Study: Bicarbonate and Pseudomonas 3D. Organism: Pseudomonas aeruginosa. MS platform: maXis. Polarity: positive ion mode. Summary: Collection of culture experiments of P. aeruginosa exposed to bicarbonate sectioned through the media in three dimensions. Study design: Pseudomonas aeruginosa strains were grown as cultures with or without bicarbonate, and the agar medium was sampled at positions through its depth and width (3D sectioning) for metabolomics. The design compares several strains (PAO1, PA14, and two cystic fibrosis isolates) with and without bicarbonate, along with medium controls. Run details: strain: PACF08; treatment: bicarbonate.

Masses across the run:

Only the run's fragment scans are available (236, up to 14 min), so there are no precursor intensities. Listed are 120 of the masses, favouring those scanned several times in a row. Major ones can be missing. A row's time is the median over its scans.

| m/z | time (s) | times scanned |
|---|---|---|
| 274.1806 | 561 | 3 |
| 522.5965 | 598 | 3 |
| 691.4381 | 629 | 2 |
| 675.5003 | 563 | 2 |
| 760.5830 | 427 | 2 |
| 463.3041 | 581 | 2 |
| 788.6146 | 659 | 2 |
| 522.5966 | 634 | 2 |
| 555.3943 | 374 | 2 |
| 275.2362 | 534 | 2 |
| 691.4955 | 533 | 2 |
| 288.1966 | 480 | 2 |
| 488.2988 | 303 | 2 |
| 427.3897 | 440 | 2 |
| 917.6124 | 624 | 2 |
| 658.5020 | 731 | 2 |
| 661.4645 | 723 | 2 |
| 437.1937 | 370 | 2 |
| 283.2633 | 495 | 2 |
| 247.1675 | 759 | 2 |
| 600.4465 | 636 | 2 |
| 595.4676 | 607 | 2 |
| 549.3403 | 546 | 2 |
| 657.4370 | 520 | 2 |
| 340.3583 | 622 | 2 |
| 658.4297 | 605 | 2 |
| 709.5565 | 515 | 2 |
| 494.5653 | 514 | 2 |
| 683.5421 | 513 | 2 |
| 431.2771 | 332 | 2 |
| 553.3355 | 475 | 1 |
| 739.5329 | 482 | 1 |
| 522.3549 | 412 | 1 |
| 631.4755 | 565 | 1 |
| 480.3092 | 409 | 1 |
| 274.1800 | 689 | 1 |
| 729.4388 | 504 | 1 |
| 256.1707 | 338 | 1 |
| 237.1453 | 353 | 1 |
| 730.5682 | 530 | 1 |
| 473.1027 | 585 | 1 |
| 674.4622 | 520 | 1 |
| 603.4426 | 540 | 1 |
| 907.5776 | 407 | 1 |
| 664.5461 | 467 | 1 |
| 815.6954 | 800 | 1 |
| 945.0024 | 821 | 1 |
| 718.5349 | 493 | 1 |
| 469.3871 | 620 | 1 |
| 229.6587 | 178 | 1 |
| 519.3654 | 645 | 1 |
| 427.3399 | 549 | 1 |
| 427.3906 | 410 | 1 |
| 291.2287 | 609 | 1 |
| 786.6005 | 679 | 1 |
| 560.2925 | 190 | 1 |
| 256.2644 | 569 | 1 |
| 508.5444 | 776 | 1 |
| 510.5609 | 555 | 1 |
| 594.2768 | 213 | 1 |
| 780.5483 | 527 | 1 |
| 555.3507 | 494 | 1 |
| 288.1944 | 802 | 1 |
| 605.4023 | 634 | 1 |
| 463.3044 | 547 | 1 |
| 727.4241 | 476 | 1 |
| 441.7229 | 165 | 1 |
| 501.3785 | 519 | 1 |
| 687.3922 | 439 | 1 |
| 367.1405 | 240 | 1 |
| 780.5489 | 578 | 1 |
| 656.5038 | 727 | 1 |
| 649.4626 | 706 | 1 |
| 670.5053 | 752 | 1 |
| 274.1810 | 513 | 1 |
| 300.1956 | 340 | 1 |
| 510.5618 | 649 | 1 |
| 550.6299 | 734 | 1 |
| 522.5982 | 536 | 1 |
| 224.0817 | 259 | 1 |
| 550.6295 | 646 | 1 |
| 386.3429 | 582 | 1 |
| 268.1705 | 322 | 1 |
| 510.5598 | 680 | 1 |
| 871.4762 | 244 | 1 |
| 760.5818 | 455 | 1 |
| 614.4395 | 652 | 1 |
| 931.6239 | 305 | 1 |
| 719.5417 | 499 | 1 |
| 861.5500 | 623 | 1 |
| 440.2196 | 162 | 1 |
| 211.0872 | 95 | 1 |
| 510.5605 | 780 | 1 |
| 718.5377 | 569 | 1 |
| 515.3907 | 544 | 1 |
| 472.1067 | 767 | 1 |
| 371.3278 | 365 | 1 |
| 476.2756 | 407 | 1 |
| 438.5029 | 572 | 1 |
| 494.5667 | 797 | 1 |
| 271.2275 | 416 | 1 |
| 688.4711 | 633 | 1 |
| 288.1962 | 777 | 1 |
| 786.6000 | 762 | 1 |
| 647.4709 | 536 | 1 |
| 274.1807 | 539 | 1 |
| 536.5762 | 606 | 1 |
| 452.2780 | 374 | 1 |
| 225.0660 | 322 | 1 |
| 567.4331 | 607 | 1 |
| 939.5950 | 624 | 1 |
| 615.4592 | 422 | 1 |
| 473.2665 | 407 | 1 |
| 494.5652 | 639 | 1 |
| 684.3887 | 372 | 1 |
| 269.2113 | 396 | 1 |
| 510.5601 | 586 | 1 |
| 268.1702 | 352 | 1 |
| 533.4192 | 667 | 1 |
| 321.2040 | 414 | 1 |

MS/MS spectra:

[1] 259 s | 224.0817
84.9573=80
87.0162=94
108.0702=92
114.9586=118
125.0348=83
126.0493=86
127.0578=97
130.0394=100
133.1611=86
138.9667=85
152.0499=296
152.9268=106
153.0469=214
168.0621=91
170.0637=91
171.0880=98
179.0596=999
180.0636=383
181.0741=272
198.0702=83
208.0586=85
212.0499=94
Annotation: Likely formula C13H9N3O ([M+H]+, ion C13H10N3O+).
Candidates for C13H9N3O [M+H]+, with the chance of each:
- phenazine-1-carboxamide, NC(=O)c1cccc2nc3ccccc3nc12 (0.40)
- none of these (0.60)
Fragment ions:
- 179.0596 = C12H7N2+
- 152.0499 = C11H6N+
- 130.0394 = C7H4N3+

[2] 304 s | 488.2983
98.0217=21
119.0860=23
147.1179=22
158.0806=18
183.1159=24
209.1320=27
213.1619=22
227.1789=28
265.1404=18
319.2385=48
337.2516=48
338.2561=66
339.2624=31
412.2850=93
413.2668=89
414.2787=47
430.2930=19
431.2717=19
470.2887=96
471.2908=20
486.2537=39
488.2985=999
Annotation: Tentatively glycocholic acid, CC(CCC(=O)NCC(=O)O)C1CCC2C3C(O)CC4CC(O)CCC4(C)C3CC(O)C12C (C26H43NO6, [M+Na]+). Likely class: Steroids and steroid derivatives.
Candidates for C26H43NO6 [M+Na]+, with the chance of each:
- glycocholic acid, CC(CCC(=O)NCC(=O)O)C1CCC2C3C(O)CC4CC(O)CCC4(C)C3CC(O)C12C (0.59)
- CC(CCC(=O)NCC(=O)O)C1CCC2C3(O)CCC4CC(O)CCC4(C)C3CC(O)C12C (0.05)
- CC(CCC(=O)NCC(=O)O)C1CCC2C3CC(O)C4CC(O)CCC4(C)C3CC(O)C12C (0.04)
- none of these (0.32)
Fragment ions:
- 488.2985 = C26H43NNaO6+ (precursor)
- 470.2887 = C26H41NNaO5+
- 412.2850 = C26H38NO3+
- 338.2561 = C22H35NaO+•
- 265.1404 = C13H22NaO4+
- 227.1789 = C17H23+
- 209.1320 = C16H17+
- 183.1159 = C14H15+
- 158.0806 = C7H12NO3+
- 119.0860 = C9H11+
- 98.0217 = C2H5NNaO2+

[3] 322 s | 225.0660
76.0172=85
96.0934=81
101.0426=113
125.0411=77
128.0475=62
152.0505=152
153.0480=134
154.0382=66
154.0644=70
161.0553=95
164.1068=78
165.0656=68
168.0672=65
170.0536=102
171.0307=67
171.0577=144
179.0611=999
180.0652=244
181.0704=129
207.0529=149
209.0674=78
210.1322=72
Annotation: Tentatively phenazine-1-carboxylic acid, O=C(O)c1cccc2nc3ccccc3nc12 (C13H8N2O2, [M+H]+).

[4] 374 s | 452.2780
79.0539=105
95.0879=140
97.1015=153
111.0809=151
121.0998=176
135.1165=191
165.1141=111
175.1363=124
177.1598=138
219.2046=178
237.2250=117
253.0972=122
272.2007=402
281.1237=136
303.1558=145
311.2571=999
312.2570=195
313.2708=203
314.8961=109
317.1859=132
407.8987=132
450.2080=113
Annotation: Level 3: LPE 16:1 | C21H42NO7P | [M+H]+. The chain is known only by its carbons and double bonds.
Fragment ions:
- 317.1859 = C16H30O4P+
- 313.2708 = C19H37O3+
- 311.2571 = C19H35O3+
- 303.1558 = C11H28O7P+
- 272.2007 = C18H26NO+
- 175.1363 = C12H17N+•
- 165.1141 = C10H15NO+•
- 135.1165 = C10H15+
- 121.0998 = C9H13+
- 111.0809 = C7H11O+
- 97.1015 = C7H13+
- 79.0539 = C6H7+

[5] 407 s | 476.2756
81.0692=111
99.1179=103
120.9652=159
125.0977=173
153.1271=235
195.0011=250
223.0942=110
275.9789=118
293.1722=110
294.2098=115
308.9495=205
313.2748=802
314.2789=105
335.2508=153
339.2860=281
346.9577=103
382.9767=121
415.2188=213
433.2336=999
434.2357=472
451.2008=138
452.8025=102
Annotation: Probably LPE 16:0, C21H44NO7P, as [M+Na]+.
Fragment ions:
- 433.2336 = C19H39NaO7P+
- 415.2188 = C19H37NaO6P+
- 339.2860 = C19H40NaO3+
- 313.2748 = C19H37O3+
- 195.0011 = C3H9NaO6P+
- 153.1271 = C10H17O+
- 99.1179 = C7H15+
- 81.0692 = C6H9+

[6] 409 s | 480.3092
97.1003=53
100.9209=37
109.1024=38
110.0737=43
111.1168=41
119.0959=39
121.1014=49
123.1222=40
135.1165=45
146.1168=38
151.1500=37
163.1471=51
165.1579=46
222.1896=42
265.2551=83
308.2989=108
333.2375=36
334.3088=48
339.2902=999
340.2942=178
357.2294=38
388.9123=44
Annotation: Lipid: LPE 18:1 (C23H46NO7P, [M+H]+). The chain is known only by its carbons and double bonds.
Fragment ions:
- 339.2902 = C21H39O3+
- 334.3088 = C22H40NO+
- 163.1471 = C12H19+
- 135.1165 = C10H15+
- 121.1014 = C9H13+
- 111.1168 = C8H15+
- 97.1003 = C7H13+

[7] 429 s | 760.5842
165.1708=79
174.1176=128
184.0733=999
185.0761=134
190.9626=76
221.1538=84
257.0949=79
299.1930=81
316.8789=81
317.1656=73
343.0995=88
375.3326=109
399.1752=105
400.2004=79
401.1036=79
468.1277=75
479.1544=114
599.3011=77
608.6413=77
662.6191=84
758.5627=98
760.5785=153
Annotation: Lipid: PC 34:1 (C42H82NO8P, [M+H]+). Sum composition; the individual chains are not resolved.
Fragment ions:
- 760.5785 = C42H83NO8P+ (precursor)
- 221.1538 = C14H21O2+
- 184.0733 = C5H15NO4P+

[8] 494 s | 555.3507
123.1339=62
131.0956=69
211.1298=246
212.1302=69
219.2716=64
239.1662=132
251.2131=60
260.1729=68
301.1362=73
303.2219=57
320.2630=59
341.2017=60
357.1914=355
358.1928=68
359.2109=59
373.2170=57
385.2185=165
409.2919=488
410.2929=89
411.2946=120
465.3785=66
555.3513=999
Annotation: [M+Na]+ of C28H52O9; a weak lead is CCCCCCCCCC(CC(=O)O)OC(=O)CC(CCCCCCC)OC1OC(C)C(O)C(O)C1O or something close to it. This scan alone may not settle the call.
Candidates for C28H52O9 [M+Na]+, with the chance of each:
- CCCCCCCCCC(CC(=O)O)OC(=O)CC(CCCCCCC)OC1OC(C)C(O)C(O)C1O (0.34)
- CCCCCCCCCC(CC(=O)OC(CCCCCCC)CC(=O)O)OC1OC(C)C(O)C(O)C1O (0.11)
- none of these (0.55)
Fragment ions:
- 555.3513 = C28H52NaO9+ (precursor)
- 409.2919 = C22H42NaO5+
- 373.2170 = C17H34NaO7+
- 357.1914 = C18H29O7+
- 211.1298 = C10H20NaO3+

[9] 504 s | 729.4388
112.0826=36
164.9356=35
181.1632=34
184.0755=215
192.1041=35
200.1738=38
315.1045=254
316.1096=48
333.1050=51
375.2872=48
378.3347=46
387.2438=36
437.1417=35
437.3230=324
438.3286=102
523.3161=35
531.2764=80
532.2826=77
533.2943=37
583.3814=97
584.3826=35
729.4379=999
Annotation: Best formula C44H53FN8O as [M+H]+; not identified further.
Fragment ions:
- 729.4379 = C44H54FN8O+ (precursor)
- 531.2764 = C36H36FN2O+
- 523.3161 = C32H39N6O+
- 437.1417 = C24H16FN7O+•
- 375.2872 = C20H35N6O+
- 333.1050 = C25H14F+
- 315.1045 = C19H12FN4+
- 192.1041 = C11H13FN2+•
- 184.0755 = C12H10NO+

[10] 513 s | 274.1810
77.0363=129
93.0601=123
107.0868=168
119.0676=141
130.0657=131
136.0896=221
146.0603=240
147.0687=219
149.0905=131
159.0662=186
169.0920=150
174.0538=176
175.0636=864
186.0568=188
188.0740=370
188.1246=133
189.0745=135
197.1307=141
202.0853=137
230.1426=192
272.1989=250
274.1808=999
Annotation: Likely formula C17H23NO2 ([M+H]+, ion C17H24NO2+).

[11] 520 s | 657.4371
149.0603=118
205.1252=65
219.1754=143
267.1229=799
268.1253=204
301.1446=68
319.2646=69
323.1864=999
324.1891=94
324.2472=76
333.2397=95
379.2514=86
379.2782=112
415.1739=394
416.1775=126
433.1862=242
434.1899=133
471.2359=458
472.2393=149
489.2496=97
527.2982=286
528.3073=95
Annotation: Tentatively CC(C)(C)c1cc(CCC(=O)OCC(CO)(CO)COC(=O)CCc2cc(C(C)(C)C)c(O)c(C(C)(C)C)c2)cc(C(C)(C)C)c1O (C39H60O8, [M+H]+). Likely class: Benzene and substituted derivatives.
Candidates for C39H60O8 [M+H]+, with the chance of each:
- CC(C)(C)c1cc(CCC(=O)OCC(CO)(CO)COC(=O)CCc2cc(C(C)(C)C)c(O)c(C(C)(C)C)c2)cc(C(C)(C)C)c1O (0.61)
- CC(C)(C)c1cc(CCC(=O)OCC(C)(COC(=O)CCc2cc(C(C)(C)C)c(O)c(C(C)(C)C)c2)C(O)O)cc(C(C)(C)C)c1O (0.07)
- none of these (0.32)
Fragment ions:
- 527.2982 = C31H43O7+
- 489.2496 = C27H37O8+
- 471.2359 = C27H35O7+
- 434.1899 = C23H30O8+•
- 433.1862 = C23H29O8+
- 415.1739 = C23H27O7+
- 333.2397 = C21H33O3+
- 323.1864 = C18H27O5+
- 319.2646 = C21H35O2+
- 301.1446 = C18H21O4+
- 267.1229 = C14H19O5+
- 219.1754 = C15H23O+
- 149.0603 = C9H9O2+

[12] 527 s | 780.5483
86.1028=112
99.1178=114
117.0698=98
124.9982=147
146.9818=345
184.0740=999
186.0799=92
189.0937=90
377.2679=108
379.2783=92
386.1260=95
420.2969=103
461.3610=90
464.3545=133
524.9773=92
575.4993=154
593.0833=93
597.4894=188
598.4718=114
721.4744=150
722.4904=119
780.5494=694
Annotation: A weak lead: PC 36:5, C44H78NO8P, [M+H]+. This scan alone may not settle the call.
Fragment ions:
- 780.5494 = C44H79NO8P+ (precursor)
- 722.4904 = C41H71O8P+•
- 721.4744 = C41H70O8P+
- 575.4993 = C37H67O4+
- 461.3610 = C29H49O4+
- 377.2679 = C23H37O4+
- 117.0698 = C9H9+
- 99.1178 = C7H15+

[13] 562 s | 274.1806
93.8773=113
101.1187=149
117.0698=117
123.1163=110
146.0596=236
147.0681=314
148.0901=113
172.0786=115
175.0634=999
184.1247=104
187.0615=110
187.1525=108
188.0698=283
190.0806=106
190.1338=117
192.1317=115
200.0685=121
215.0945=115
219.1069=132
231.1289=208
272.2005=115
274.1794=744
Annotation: Likely formula C17H23NO2 ([M+H]+, ion C17H24NO2+).
Fragment ions:
- 274.1794 = C17H24NO2+ (precursor)
- 190.1338 = C13H18O+•
- 188.0698 = C11H10NO2+
- 184.1247 = C14H16+•
- 175.0634 = C10H9NO2+•
- 147.0681 = C9H9NO+•
- 146.0596 = C9H8NO+
- 123.1163 = C9H15+
- 117.0698 = C9H9+

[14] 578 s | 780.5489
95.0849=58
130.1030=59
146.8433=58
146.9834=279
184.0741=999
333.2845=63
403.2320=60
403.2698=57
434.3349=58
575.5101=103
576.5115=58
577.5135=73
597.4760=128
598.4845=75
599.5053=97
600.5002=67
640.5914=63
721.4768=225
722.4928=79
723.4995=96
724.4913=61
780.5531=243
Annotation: Probably PC 36:5, C44H78NO8P, as [M+H]+.
Fragment ions:
- 780.5531 = C44H79NO8P+ (precursor)
- 724.4913 = C40H71NO8P+
- 723.4995 = C41H72O8P+
- 721.4768 = C41H70O8P+
- 600.5002 = C38H66NO4+
- 598.4845 = C38H64NO4+
- 146.9834 = C4H4O4P+
- 95.0849 = C7H11+

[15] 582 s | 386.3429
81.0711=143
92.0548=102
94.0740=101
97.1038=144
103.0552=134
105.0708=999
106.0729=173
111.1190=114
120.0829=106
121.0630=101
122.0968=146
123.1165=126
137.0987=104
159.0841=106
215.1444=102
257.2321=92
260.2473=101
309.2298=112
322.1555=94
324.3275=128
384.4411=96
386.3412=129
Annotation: Likely formula C26H43NO ([M+H]+, ion C26H44NO+).

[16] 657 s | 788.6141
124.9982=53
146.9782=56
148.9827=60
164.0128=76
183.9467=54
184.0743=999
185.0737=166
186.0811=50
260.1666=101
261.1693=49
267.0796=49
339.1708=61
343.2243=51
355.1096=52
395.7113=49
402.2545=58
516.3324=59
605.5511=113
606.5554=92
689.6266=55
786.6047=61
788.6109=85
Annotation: Likely formula C44H86NO8P ([M+H]+, ion C44H87NO8P+). Likely class: Glycerophospholipids.
Fragment ions:
- 605.5511 = C39H73O4+
- 339.1708 = C18H28O4P+

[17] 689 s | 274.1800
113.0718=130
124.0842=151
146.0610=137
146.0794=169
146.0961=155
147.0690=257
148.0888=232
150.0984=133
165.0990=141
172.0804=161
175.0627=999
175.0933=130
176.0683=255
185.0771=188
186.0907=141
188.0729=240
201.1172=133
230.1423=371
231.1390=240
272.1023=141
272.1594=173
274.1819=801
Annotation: Likely formula C17H23NO2 ([M+H]+, ion C17H24NO2+). Much of the strong signal is not assigned to this ion.

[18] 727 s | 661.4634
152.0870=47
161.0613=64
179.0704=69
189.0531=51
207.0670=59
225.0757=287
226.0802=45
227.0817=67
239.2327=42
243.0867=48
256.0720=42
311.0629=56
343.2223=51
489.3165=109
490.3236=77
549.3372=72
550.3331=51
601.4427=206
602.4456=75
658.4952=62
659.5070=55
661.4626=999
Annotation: Likely formula C37H66O8 ([M+Na]+, ion C37H66NaO8+). Another ion of the same compound would help confirm this.
Fragment ions:
- 661.4626 = C37H66NaO8+ (precursor)
- 601.4427 = C35H62NaO6+
- 549.3372 = C29H50NaO8+
- 490.3236 = C27H47NaO6+•
- 489.3165 = C27H46NaO6+
- 343.2223 = C20H32NaO3+
- 243.0867 = C11H15O6+
- 225.0757 = C11H13O5+
- 179.0704 = C10H11O3+

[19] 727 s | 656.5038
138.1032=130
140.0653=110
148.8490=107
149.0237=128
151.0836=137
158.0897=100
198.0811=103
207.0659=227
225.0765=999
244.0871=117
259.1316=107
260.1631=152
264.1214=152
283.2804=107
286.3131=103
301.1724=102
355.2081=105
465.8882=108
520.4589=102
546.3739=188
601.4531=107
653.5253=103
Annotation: Likely formula C37H66O8 ([M+NH4]+, ion C37H70NO8+). This scan alone may not settle the call.
Fragment ions:
- 520.4589 = C29H62NO6+
- 355.2081 = C19H31O6+
- 264.1214 = C14H18NO4+
- 260.1631 = C16H22NO2+
- 259.1316 = C16H19O3+
- 225.0765 = C11H13O5+
- 207.0659 = C11H11O4+
- 149.0237 = C8H5O3+

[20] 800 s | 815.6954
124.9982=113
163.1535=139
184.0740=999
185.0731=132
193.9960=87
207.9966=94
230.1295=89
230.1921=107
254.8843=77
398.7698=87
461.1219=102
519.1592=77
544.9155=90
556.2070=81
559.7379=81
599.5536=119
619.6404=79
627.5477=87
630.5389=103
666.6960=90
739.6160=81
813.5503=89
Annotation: Lipid: SM 42:1;O2 (C47H95N2O6P, [M+H]+). Only the total of carbons and double bonds is known.
Fragment ions:
- 627.5477 = C38H76O4P+
- 619.6404 = C42H83O2+
- 599.5536 = C37H76O3P+
- 124.9982 = C4HN2O3+

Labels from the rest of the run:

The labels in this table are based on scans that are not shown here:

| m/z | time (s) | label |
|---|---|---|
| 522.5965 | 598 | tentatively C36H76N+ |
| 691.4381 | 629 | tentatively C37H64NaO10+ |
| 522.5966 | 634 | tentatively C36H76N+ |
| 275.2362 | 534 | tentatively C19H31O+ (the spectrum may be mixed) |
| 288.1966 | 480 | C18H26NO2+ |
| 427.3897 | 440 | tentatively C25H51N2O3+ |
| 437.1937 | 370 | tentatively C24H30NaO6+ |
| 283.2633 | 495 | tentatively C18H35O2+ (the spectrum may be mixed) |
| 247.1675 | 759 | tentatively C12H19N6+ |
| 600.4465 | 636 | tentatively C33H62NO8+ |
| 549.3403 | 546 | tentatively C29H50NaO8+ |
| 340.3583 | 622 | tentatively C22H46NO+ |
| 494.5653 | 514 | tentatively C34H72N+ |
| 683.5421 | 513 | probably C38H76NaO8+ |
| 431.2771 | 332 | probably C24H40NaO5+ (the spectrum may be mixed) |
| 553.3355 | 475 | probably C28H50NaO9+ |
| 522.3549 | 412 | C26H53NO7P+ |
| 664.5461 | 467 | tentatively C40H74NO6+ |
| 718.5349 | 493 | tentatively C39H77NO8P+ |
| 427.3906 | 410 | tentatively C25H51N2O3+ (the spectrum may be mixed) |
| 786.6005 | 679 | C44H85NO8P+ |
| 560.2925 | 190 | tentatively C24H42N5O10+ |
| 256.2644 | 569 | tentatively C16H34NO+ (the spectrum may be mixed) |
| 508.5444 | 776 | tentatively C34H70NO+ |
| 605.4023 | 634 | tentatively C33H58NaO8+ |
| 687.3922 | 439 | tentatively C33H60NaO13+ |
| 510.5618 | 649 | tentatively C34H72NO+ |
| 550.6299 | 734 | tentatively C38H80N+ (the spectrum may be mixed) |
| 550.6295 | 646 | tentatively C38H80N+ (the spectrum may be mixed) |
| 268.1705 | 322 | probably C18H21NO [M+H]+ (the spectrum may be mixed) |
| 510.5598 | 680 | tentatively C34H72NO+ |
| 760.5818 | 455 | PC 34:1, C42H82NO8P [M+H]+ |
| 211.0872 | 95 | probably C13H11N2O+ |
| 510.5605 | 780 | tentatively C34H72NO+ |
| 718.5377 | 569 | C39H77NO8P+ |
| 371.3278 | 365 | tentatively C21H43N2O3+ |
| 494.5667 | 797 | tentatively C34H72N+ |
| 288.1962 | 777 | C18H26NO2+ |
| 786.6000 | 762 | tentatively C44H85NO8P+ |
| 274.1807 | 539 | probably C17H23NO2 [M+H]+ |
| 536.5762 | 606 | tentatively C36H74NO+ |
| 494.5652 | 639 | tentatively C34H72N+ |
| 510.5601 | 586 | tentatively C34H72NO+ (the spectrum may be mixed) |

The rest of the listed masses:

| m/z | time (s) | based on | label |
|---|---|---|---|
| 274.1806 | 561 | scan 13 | probably C17H23NO2 [M+H]+ |
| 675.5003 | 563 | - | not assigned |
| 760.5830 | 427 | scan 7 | PC 34:1, C42H82NO8P [M+H]+ |
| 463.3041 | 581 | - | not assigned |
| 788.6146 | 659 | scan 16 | probably C44H86NO8P [M+H]+ |
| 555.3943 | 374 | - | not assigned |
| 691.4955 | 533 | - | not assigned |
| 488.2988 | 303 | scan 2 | tentatively glycocholic acid, C26H43NO6 [M+Na]+ |
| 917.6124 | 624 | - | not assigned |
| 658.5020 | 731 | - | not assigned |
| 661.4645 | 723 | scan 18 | probably C37H66O8 [M+Na]+ |
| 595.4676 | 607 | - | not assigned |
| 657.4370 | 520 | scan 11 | tentatively CC(C)(C)c1cc(CCC(=O)OCC(CO)(CO)COC(=O)CCc2cc(C(C)(C)C)c(O)c(C(C)(C)C)c2)cc(C(C)(C)C)c1O, C39H60O8 [M+H]+, usually a lab contaminant |
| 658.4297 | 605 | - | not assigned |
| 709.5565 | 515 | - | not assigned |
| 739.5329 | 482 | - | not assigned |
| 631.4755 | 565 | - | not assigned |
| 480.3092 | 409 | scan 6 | LPE 18:1, C23H46NO7P [M+H]+ |
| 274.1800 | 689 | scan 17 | probably C17H23NO2 [M+H]+ (the spectrum may be mixed) |
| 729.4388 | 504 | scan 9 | probably C44H53FN8O [M+H]+ |
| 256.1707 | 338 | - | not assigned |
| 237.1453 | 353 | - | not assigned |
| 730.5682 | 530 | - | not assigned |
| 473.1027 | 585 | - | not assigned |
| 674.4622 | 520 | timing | probably [M+NH4]+ of the molecule that gives 657.4370 (C39H60O8), usually a lab contaminant |
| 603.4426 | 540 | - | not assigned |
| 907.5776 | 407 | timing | probably [2M+H]+ of the molecule that gives 476.2756 (likely LPE 16:0) |
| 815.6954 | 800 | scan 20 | SM 42:1;O2, C47H95N2O6P [M+H]+ |
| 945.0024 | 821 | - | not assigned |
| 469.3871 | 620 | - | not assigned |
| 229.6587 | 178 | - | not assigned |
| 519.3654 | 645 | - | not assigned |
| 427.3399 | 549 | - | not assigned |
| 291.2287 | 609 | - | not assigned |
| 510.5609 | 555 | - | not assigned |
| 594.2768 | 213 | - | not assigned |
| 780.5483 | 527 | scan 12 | tentatively PC 36:5, C44H78NO8P [M+H]+ |
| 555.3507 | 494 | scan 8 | tentatively CCCCCCCCCC(CC(=O)O)OC(=O)CC(CCCCCCC)OC1OC(C)C(O)C(O)C1O or an isomer, C28H52O9 [M+Na]+ |
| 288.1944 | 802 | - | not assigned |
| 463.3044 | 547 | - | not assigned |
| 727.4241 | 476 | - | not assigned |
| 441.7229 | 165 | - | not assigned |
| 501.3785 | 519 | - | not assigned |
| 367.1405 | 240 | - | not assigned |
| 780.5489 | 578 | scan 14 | likely PC 36:5, C44H78NO8P [M+H]+ |
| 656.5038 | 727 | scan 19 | probably C37H66O8 [M+NH4]+ |
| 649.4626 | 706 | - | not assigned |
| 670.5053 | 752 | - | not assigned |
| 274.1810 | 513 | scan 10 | probably C17H23NO2 [M+H]+ |
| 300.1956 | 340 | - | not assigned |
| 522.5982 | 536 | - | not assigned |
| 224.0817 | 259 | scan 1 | probably C13H9N3O [M+H]+ |
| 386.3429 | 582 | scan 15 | probably C26H43NO [M+H]+ |
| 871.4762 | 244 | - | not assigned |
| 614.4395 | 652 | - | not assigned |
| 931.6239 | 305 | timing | probably [2M+H]+ of the molecule that gives 488.2988 (tentatively glycocholic acid) |
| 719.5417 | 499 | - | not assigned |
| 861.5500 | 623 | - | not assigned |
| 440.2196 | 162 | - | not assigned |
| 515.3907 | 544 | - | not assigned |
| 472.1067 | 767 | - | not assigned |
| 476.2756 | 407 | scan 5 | likely LPE 16:0, C21H44NO7P [M+Na]+ |
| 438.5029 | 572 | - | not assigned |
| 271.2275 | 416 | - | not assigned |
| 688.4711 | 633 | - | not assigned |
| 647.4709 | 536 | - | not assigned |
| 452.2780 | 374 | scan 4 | LPE 16:1, C21H42NO7P [M+H]+ |
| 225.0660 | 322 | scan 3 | tentatively phenazine-1-carboxylic acid, C13H8N2O2 [M+H]+ |
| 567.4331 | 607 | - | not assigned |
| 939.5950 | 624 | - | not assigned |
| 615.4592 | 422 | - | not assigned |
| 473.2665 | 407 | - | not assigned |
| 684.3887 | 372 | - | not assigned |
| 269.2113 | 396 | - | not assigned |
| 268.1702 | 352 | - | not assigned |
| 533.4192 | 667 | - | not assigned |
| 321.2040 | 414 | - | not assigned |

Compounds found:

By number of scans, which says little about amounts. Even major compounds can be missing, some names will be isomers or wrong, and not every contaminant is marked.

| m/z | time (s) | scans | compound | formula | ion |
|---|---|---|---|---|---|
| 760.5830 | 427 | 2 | PC 34:1 | C42H82NO8P | [M+H]+ |
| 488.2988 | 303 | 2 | tentatively glycocholic acid | C26H43NO6 | [M+Na]+ |
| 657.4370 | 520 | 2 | tentatively CC(C)(C)c1cc(CCC(=O)OCC(CO)(CO)COC(=O)CCc2cc(C(C)(C)C)c(O)c(C(C)(C)C)c2)cc(C(C)(C)C)c1O, usually a lab contaminant | C39H60O8 | [M+H]+ |
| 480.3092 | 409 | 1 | LPE 18:1 | C23H46NO7P | [M+H]+ |
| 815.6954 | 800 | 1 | SM 42:1;O2 | C47H95N2O6P | [M+H]+ |
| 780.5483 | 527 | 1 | tentatively PC 36:5 | C44H78NO8P | [M+H]+ |
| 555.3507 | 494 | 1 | tentatively CCCCCCCCCC(CC(=O)O)OC(=O)CC(CCCCCCC)OC1OC(C)C(O)C(O)C1O or an isomer | C28H52O9 | [M+Na]+ |
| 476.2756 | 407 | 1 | likely LPE 16:0 | C21H44NO7P | [M+Na]+ |
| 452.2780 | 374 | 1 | LPE 16:1 | C21H42NO7P | [M+H]+ |
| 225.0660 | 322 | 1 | tentatively phenazine-1-carboxylic acid | C13H8N2O2 | [M+H]+ |